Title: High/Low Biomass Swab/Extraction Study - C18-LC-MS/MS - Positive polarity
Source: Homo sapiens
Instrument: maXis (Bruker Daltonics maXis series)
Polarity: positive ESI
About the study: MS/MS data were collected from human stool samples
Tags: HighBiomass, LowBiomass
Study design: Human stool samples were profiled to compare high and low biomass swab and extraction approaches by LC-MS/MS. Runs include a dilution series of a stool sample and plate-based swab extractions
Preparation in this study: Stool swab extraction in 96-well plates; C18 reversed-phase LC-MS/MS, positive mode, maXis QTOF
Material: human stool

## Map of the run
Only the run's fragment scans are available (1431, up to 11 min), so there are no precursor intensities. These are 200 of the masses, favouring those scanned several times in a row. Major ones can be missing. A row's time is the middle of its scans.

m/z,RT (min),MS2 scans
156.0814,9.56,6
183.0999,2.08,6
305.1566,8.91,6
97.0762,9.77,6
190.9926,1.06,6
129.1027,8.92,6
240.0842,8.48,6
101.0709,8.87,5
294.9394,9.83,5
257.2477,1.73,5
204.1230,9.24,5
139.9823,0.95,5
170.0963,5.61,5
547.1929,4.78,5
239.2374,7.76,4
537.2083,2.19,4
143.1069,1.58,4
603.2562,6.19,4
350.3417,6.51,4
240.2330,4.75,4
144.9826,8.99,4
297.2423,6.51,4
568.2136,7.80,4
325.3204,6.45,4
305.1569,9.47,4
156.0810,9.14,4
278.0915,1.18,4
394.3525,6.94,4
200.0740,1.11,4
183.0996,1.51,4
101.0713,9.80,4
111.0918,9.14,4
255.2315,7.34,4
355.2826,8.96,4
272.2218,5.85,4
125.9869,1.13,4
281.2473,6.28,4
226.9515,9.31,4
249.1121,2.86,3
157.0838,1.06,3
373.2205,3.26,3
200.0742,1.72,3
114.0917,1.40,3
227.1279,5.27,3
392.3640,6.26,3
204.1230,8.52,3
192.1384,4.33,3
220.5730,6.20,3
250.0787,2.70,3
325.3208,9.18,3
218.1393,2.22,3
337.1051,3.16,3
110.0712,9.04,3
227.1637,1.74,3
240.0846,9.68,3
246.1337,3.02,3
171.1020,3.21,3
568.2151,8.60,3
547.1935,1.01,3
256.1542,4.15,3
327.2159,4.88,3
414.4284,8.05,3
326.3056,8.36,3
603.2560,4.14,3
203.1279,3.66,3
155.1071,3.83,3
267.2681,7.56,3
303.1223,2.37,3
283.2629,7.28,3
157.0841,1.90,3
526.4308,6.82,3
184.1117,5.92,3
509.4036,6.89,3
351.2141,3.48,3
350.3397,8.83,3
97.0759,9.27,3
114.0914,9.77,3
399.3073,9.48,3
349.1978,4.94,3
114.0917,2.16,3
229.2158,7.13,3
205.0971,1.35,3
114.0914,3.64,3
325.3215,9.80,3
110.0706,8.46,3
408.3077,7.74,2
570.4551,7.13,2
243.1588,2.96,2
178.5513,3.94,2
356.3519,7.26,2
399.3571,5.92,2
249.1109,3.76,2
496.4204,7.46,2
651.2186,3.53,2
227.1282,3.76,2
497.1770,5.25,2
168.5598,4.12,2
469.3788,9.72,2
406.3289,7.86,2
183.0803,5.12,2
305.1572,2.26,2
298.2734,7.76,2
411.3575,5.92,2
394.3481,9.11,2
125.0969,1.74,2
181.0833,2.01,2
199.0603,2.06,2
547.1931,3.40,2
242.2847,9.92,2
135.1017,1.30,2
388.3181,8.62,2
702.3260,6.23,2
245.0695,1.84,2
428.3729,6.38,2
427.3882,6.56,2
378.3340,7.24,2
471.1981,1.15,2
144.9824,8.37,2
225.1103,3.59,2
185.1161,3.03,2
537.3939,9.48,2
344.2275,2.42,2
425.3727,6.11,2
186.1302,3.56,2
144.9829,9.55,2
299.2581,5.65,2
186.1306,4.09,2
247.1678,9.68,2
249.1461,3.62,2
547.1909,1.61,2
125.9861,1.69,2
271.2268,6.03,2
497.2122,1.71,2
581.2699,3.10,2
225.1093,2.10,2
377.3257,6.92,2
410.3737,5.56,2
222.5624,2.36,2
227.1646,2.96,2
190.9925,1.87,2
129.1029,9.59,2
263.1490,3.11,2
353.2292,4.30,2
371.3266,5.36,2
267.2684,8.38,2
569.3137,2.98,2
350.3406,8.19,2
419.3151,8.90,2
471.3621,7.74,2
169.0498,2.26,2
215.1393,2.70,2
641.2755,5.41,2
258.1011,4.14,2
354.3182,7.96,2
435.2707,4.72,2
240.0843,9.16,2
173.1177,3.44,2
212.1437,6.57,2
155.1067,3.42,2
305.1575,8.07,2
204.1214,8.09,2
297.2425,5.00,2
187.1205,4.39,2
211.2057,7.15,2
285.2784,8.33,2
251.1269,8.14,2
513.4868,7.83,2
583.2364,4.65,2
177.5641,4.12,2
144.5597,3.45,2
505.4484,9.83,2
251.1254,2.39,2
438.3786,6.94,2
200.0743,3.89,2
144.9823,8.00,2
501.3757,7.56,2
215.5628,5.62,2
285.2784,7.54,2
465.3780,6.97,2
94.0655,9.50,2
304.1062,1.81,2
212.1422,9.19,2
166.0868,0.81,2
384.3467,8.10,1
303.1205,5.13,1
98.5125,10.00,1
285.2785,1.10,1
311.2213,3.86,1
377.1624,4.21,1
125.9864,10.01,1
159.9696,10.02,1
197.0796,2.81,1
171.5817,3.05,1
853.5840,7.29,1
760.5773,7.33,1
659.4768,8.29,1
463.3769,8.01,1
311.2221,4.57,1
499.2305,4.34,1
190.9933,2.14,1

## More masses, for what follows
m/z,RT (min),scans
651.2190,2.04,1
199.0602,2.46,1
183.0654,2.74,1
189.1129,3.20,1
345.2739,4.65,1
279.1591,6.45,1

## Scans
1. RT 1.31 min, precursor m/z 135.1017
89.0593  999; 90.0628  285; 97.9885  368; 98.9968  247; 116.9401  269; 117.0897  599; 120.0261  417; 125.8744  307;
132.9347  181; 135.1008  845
Likely formula C6H14O3 ([M+H]+, ion C6H15O3+).

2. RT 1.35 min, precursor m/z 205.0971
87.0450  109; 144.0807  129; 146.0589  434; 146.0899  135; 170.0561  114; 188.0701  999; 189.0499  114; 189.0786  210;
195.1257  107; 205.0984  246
Likely formula C11H12N2O2 ([M+H]+, ion C11H13N2O2+).
Peak assignments:
- m/z 205.0984 C11H13N2O2+ precursor
- m/z 188.0701 C11H10NO2+ (loss of NH3)
- m/z 146.0589 C9H8NO+ (loss of C2H5NO)
- m/z 144.0807 C10H10N+ (loss of CH3NO2)
- m/z 87.0450 C4H7O2+
Possible structures for C11H12N2O2 [M+H]+ (probability):
- 0.21 2-(1H-indol-3-ylmethylamino)acetic acid, O=C(O)CNCc1c[nH]c2ccccc12
- 0.18 Tryptophan, NC(Cc1c[nH]c2ccccc12)C(=O)O
- 0.61 none of these

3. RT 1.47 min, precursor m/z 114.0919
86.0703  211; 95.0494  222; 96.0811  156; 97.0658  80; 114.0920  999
Likely formula C6H11NO ([M+H]+, ion C6H12NO+).

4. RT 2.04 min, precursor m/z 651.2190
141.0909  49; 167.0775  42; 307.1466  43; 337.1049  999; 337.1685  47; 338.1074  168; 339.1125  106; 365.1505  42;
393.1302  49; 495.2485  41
[2M+Na]+ of C18H18O5; best candidate, uncertain: Diethylene glycol dibenzoate, O=C(OCCOCCOC(=O)c1ccccc1)c1ccccc1. Another ion of the same compound would help confirm this.
Peak assignments:
- m/z 141.0909 C8H13O2+

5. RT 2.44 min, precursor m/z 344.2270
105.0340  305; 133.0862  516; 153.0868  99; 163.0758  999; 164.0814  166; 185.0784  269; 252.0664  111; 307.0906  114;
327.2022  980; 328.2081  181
[M+NH4]+ of C14H30O8, probably heptaethylene glycol, OCCOCCOCCOCCOCCOCCOCCO. Likely class: Organooxygen compounds. This scan alone may not settle the call.
Peak assignments:
- m/z 327.2022 C14H31O8+ (loss of NH3)
- m/z 163.0758 C10H11O2+
- m/z 133.0862 C6H13O3+ (*CCOCCOCCO)
- m/z 105.0340 C7H5O+
Possible structures for C14H30O8 [M+NH4]+ (probability):
- 0.86 heptaethylene glycol, OCCOCCOCCOCCOCCOCCOCCO
- 0.14 none of these

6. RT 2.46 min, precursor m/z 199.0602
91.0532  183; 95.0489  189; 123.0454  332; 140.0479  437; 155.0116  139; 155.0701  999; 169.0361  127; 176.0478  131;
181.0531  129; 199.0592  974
[M+H]+ of C9H10O5; best candidate, uncertain: Syringic acid, COc1cc(C(=O)O)cc(OC)c1O.

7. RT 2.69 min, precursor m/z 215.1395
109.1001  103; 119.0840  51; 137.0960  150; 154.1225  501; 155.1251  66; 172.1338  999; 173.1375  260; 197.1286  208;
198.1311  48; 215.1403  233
Likely formula C10H18N2O3 ([M+H]+, ion C10H19N2O3+).
Peak assignments:
- m/z 215.1403 C10H19N2O3+ precursor
- m/z 197.1286 C10H17N2O2+ (loss of H2O)
- m/z 172.1338 C9H18NO2+ (loss of HNCO)
- m/z 154.1225 C9H16NO+ (loss of CH3NO2)
- m/z 137.0960 C9H13O+ (loss of CH6N2O2)
- m/z 109.1001 C8H13+
Possible structures for C10H18N2O3 [M+H]+ (probability):
- 0.38 Dethiobiotin, CC1NC(=O)NC1CCCCCC(=O)O
- 0.16 2-[1-[(carbamoylamino)methyl]cyclohexyl]acetic acid, NC(=O)NCC1(CC(=O)O)CCCCC1
- 0.46 none of these

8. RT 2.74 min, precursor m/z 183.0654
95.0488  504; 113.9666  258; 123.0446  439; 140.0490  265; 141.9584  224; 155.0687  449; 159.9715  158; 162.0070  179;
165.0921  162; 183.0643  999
Tentatively Syringaldehyde, COc1cc(C=O)cc(OC)c1O or a related isomer (C9H10O4, [M+H]+).

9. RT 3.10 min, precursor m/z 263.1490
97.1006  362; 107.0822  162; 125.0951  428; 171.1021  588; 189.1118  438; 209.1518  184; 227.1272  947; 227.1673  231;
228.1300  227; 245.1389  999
Likely formula C12H22O6 ([M+H]+, ion C12H23O6+). Likely class: Hydroxy acids and derivatives.
Peak assignments:
- m/z 245.1389 C12H21O5+ (loss of H2O)
- m/z 227.1272 C12H19O4+ (loss of 2 H2O)
- m/z 189.1118 C9H17O4+ (loss of C3H6O2)
- m/z 171.1021 C9H15O3+ (loss of C3H8O3)
- m/z 125.0951 C8H13O+
- m/z 97.1006 C7H13+

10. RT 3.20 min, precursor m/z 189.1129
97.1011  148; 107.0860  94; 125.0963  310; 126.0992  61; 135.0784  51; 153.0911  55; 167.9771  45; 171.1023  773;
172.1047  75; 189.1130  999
Azelaic acid, C9H16O4, [M+H]+, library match (level 2). SMILES O=C(O)CCCCCCCC(=O)O. Belongs to Fatty Acyls.
Peak assignments:
- m/z 189.1130 C9H17O4+ precursor
- m/z 171.1023 C9H15O3+ (loss of H2O)
- m/z 153.0911 C9H13O2+ (loss of 2 H2O)
- m/z 125.0963 C8H13O+ (loss of CH2O2 + H2O)
- m/z 107.0860 C8H11+
- m/z 97.1011 C7H13+ (loss of C2H4O4)

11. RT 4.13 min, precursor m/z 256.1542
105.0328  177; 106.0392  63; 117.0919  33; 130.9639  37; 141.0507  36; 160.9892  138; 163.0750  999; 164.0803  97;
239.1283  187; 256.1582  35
Likely formula C13H18O4 ([M+NH4]+, ion C13H22NO4+). Likely class: Benzene and substituted derivatives.
Peak assignments:
- m/z 239.1283 C13H19O4+ (loss of NH3)
- m/z 163.0750 C10H11O2+
- m/z 105.0328 C7H5O+
Possible structures for C13H18O4 [M+NH4]+ (probability):
- 0.28 1-(2-hydroxypropoxy)propan-2-yl benzoate, CC(O)COCC(C)OC(=O)c1ccccc1
- 0.09 1-(1-hydroxypropan-2-yloxy)propan-2-yl benzoate, CC(CO)OCC(C)OC(=O)c1ccccc1
- 0.07 2-(2-hydroxypropoxy)propyl benzoate, CC(O)COC(C)COC(=O)c1ccccc1
- 0.03 2-(1-hydroxypropan-2-yloxy)propyl benzoate, CC(CO)OC(C)COC(=O)c1ccccc1
- 0.53 none of these

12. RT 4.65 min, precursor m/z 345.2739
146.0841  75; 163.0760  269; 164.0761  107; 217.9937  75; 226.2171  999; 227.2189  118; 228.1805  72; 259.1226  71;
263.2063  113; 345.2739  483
Tentatively CCCCCCCCCCCC(=O)NCCN(CCO)CC(=O)O or a related isomer (C18H36N2O4, [M+H]+). Likely class: Carboxylic acids and derivatives. This scan alone may not settle the call.
Peak assignments:
- m/z 345.2739 C18H37N2O4+ precursor
- m/z 226.2171 C14H28NO+
- m/z 163.0760 C10H11O2+

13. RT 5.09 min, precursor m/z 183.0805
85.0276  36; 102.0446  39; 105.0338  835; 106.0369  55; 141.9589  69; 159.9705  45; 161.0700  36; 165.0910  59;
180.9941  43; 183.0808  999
[M+H]+ of C13H10O, probably Benzophenone, O=C(c1ccccc1)c1ccccc1. This scan alone may not settle the call.
Peak assignments:
- m/z 183.0808 C13H11O+ precursor
- m/z 105.0338 C7H5O+ benzoyl
Possible structures for C13H10O [M+H]+ (probability):
- 0.87 Benzophenone, O=C(c1ccccc1)c1ccccc1
- 0.13 none of these

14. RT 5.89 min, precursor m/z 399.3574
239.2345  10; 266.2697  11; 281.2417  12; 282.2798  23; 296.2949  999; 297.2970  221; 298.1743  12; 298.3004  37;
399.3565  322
[M+H]+ of C23H46N2O3; probably pendecamaine, CCCCCCCCCCCCCCCC(=O)NCCC[N+](C)(C)CC(=O)[O-] or a near isomer. Likely class: Carboxylic acids and derivatives.
Peak assignments:
- m/z 399.3565 C23H47N2O3+ precursor
- m/z 296.2949 C19H38NO+

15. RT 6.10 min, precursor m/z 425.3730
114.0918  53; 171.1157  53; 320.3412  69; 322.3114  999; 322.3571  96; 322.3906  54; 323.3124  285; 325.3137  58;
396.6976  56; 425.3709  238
Tentatively CCCCCCCCC=CCCCCCCCC(=O)NCCC[N+](C)(C)CC(=O)[O-] or a related isomer (C25H48N2O3, [M+H]+). This scan alone may not settle the call.
Peak assignments:
- m/z 425.3709 C25H49N2O3+ precursor
- m/z 322.3114 C21H40NO+
- m/z 171.1157 C13H15+
- m/z 114.0918 C6H12NO+

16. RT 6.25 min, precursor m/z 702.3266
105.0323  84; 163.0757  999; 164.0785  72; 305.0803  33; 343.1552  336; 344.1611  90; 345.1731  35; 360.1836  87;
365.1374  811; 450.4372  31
[2M+NH4]+ of C20H22O5; best candidate, uncertain: Di(propylene glycol) dibenzoate, CC(COCC(C)OC(=O)c1ccccc1)OC(=O)c1ccccc1. Likely class: Benzene and substituted derivatives. Another ion of the same compound would help confirm this.
Peak assignments:
- m/z 365.1374 C22H21O5+
- m/z 343.1552 C20H23O5+
- m/z 163.0757 C10H11O2+
- m/z 105.0323 C7H5O+

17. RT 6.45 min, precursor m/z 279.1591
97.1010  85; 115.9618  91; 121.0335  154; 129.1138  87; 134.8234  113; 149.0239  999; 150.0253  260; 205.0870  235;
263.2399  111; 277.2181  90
Tentatively Dibutyl phthalate, CCCCOC(=O)c1ccccc1C(=O)OCCCC or a related isomer (C16H22O4, [M+H]+). Likely class: Benzene and substituted derivatives.
Peak assignments:
- m/z 205.0870 C12H13O3+ (loss of C4H10O)
- m/z 149.0239 C8H5O3+
- m/z 97.1010 C7H13+
Possible structures for C16H22O4 [M+H]+ (probability):
- 0.10 Dibutyl phthalate, CCCCOC(=O)c1ccccc1C(=O)OCCCC
- 0.05 Diisobutyl phthalate, CC(C)COC(=O)c1ccccc1C(=O)OCC(C)C
- 0.03 Butyl isobutyl phthalate, CCCCOC(=O)c1ccccc1C(=O)OCC(C)C
- 0.82 none of these

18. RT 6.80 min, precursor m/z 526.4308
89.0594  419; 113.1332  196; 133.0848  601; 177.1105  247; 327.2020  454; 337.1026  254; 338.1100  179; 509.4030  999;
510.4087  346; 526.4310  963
Likely formula C27H56O8 ([M+NH4]+, ion C27H60NO8+). Likely class: Organooxygen compounds. This scan alone may not settle the call.
Peak assignments:
- m/z 526.4310 C27H60NO8+ precursor
- m/z 509.4030 C27H57O8+ (loss of NH3)
- m/z 327.2020 C14H31O8+
- m/z 113.1332 C8H17+
Possible structures for C27H56O8 [M+NH4]+ (probability):
- 0.18 CCCCCCCCCCCCCOCCOCCOCCOCCOCCOCCOCCO
- 0.13 CC(C)CCCCCCCCCCOCCOCCOCCOCCOCCOCCOCCO
- 0.69 none of these

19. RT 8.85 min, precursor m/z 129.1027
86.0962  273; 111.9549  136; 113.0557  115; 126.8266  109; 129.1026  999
Likely formula C6H12N2O ([M+H]+, ion C6H13N2O+).

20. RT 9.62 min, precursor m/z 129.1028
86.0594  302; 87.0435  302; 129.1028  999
Likely formula C6H12N2O ([M+H]+, ion C6H13N2O+). This scan alone may not settle the call.
Peak assignments:
- m/z 129.1028 C6H13N2O+ precursor
- m/z 86.0594 C4H8NO+ (loss of C2H5N)
Possible structures for C6H12N2O [M+H]+ (probability):
- 0.21 4-Piperidinecarboxamide, NC(=O)C1CCNCC1
- 0.03 piperidine-1-carboxamide, NC(=O)N1CCCCC1
- 0.76 none of these

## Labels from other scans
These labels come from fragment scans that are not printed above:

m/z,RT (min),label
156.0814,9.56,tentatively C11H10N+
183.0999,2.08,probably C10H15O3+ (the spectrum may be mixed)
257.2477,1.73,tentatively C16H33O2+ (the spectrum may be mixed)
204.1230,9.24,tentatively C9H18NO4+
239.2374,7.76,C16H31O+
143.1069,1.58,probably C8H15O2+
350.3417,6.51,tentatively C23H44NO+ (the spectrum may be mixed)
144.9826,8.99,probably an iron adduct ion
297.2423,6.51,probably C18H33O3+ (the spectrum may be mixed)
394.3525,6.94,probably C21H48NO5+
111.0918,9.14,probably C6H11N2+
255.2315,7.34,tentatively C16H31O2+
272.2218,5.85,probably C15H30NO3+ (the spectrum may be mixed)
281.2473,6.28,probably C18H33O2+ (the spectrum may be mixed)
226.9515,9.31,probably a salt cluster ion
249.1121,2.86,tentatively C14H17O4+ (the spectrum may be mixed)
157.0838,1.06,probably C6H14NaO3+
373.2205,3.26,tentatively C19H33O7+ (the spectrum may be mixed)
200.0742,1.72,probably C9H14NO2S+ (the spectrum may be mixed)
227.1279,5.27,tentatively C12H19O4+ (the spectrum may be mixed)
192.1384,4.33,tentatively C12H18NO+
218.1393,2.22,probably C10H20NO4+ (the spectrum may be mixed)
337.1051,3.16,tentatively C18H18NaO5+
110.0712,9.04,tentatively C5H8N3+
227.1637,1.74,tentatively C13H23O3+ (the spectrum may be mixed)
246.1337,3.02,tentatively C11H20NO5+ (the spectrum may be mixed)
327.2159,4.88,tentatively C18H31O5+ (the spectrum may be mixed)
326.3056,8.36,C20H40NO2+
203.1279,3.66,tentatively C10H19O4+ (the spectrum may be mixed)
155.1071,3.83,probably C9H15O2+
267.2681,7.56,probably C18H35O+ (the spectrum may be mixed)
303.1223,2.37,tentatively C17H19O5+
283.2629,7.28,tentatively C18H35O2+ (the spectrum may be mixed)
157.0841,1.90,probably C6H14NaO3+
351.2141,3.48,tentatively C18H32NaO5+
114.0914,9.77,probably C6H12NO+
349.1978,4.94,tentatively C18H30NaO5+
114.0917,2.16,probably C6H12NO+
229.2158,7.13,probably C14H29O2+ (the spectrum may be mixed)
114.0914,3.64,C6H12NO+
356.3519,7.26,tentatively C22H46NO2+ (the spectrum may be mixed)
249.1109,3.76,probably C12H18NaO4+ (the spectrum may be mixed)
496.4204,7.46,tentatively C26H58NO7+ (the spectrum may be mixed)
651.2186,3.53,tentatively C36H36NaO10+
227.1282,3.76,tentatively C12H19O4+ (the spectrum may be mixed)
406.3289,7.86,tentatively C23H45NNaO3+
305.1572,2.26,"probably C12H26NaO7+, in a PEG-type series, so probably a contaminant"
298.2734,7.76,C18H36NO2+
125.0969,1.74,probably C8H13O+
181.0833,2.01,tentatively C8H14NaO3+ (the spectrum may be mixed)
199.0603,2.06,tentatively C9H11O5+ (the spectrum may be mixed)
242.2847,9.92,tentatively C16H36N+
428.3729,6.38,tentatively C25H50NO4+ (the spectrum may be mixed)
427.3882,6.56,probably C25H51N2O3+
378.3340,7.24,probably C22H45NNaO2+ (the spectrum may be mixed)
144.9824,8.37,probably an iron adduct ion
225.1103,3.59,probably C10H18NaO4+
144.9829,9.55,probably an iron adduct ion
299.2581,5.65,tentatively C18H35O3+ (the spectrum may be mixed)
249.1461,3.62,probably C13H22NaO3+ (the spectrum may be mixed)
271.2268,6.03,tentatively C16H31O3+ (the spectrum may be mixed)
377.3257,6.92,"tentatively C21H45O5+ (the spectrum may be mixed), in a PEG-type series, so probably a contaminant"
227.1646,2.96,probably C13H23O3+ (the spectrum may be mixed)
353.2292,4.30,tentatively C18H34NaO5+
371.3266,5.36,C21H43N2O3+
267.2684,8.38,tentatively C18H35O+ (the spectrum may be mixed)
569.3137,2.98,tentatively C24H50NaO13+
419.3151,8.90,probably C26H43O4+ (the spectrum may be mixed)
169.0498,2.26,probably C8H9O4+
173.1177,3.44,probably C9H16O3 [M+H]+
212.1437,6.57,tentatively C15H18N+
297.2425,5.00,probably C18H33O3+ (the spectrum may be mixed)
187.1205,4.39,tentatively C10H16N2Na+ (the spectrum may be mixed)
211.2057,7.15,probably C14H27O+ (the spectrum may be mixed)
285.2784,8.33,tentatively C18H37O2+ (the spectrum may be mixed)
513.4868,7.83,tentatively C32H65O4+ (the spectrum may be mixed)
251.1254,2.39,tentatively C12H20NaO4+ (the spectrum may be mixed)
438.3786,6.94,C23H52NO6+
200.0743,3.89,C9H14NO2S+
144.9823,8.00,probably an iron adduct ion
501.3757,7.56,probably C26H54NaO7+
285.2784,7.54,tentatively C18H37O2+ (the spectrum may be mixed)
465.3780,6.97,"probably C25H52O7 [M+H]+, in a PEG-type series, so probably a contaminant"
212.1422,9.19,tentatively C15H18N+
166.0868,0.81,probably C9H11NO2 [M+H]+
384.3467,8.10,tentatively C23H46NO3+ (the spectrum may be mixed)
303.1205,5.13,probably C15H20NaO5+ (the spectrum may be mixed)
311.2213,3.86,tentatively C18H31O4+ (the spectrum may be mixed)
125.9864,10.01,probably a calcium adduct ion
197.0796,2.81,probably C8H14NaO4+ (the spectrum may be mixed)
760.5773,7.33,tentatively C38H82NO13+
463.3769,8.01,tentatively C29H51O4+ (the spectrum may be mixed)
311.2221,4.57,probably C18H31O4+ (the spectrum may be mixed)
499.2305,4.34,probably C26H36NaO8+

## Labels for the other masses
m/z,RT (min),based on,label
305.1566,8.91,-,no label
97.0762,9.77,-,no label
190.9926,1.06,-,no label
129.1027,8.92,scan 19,probably C6H12N2O [M+H]+
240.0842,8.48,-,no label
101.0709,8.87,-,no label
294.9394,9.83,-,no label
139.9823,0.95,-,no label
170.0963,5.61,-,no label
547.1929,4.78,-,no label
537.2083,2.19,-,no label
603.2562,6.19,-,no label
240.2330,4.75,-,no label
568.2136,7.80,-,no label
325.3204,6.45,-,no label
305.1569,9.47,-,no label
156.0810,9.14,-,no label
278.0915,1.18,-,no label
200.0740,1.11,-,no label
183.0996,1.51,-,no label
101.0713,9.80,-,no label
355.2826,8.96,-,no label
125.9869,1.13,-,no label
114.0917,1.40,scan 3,probably C6H11NO [M+H]+
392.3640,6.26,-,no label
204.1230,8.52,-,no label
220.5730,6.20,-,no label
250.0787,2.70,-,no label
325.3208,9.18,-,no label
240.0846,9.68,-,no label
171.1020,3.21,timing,probably [M+H-H2O]+ of the molecule that gives 189.1129 (putatively Azelaic acid)
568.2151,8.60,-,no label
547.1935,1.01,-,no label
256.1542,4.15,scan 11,probably C13H18O4 [M+NH4]+
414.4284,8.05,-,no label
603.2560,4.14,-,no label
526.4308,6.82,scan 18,probably C27H56O8 [M+NH4]+
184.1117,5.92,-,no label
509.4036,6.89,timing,probably [M+H]+ of the molecule that gives 526.4308 (C27H56O8)
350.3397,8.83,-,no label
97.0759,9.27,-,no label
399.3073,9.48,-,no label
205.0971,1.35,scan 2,probably C11H12N2O2 [M+H]+
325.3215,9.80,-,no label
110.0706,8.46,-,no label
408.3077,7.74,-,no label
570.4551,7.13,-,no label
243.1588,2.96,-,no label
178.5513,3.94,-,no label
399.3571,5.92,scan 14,"likely pendecamaine or an isomer, C23H46N2O3 [M+H]+, usually a lab contaminant"
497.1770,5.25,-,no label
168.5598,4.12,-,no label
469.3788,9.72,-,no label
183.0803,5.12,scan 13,"likely Benzophenone, C13H10O [M+H]+, usually a lab contaminant"
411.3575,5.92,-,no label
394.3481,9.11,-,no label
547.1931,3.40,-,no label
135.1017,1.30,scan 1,probably C6H14O3 [M+H]+
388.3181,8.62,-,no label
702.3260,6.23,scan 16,"tentatively Di(propylene glycol) dibenzoate, C20H22O5 [2M+NH4]+, usually a lab contaminant"
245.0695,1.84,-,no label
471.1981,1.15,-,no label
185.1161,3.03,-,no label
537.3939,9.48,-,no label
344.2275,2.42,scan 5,"likely heptaethylene glycol, C14H30O8 [M+NH4]+, usually a lab contaminant"
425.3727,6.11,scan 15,"tentatively CCCCCCCCC=CCCCCCCCC(=O)NCCC[N+](C)(C)CC(=O)[O-] or an isomer, C25H48N2O3 [M+H]+, usually a lab contaminant"
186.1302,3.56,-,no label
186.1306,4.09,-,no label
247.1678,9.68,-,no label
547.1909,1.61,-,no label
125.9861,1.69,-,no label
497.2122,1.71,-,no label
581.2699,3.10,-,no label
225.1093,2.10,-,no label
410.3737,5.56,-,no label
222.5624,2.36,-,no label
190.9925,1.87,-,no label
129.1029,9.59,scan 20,probably C6H12N2O [M+H]+
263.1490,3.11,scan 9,probably C12H22O6 [M+H]+
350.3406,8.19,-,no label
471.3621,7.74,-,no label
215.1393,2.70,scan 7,probably C10H18N2O3 [M+H]+
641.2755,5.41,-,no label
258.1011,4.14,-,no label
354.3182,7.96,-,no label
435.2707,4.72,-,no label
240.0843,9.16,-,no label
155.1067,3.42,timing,probably [M+H-H2O]+ of the molecule that gives 173.1177 (C9H16O3)
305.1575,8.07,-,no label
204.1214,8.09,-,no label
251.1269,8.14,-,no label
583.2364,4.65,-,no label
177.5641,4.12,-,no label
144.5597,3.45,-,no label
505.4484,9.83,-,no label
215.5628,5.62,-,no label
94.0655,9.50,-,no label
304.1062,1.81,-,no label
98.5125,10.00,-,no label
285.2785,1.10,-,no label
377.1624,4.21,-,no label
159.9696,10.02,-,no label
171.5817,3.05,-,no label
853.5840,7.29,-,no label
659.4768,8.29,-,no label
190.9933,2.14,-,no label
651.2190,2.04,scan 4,"tentatively Diethylene glycol dibenzoate, C18H18O5 [2M+Na]+, usually a lab contaminant"
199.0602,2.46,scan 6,"tentatively Syringic acid, C9H10O5 [M+H]+"
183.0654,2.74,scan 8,"tentatively Syringaldehyde or an isomer, C9H10O4 [M+H]+"
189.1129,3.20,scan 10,"putatively Azelaic acid, C9H16O4 [M+H]+"
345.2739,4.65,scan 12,"tentatively CCCCCCCCCCCC(=O)NCCN(CCO)CC(=O)O or an isomer, C18H36N2O4 [M+H]+, usually a lab contaminant"
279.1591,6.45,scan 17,"tentatively Dibutyl phthalate or an isomer, C16H22O4 [M+H]+, usually a lab contaminant"

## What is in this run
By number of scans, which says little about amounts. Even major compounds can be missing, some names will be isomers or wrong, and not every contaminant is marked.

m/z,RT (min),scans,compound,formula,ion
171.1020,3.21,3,putatively Azelaic acid,C9H16O4,probably [M+H-H2O]+
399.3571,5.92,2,"likely pendecamaine or an isomer, usually a lab contaminant",C23H46N2O3,[M+H]+
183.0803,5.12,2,"likely Benzophenone, usually a lab contaminant",C13H10O,[M+H]+
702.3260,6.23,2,"tentatively Di(propylene glycol) dibenzoate, usually a lab contaminant",C20H22O5,[2M+NH4]+
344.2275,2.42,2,"likely heptaethylene glycol, usually a lab contaminant",C14H30O8,[M+NH4]+
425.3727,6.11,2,"tentatively CCCCCCCCC=CCCCCCCCC(=O)NCCC[N+](C)(C)CC(=O)[O-] or an isomer, usually a lab contaminant",C25H48N2O3,[M+H]+
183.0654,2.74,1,tentatively Syringaldehyde or an isomer,C9H10O4,[M+H]+
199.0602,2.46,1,tentatively Syringic acid,C9H10O5,[M+H]+
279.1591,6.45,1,"tentatively Dibutyl phthalate or an isomer, usually a lab contaminant",C16H22O4,[M+H]+
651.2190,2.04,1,"tentatively Diethylene glycol dibenzoate, usually a lab contaminant",C18H18O5,[2M+Na]+
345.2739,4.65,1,"tentatively CCCCCCCCCCCC(=O)NCCN(CCO)CC(=O)O or an isomer, usually a lab contaminant",C18H36N2O4,[M+H]+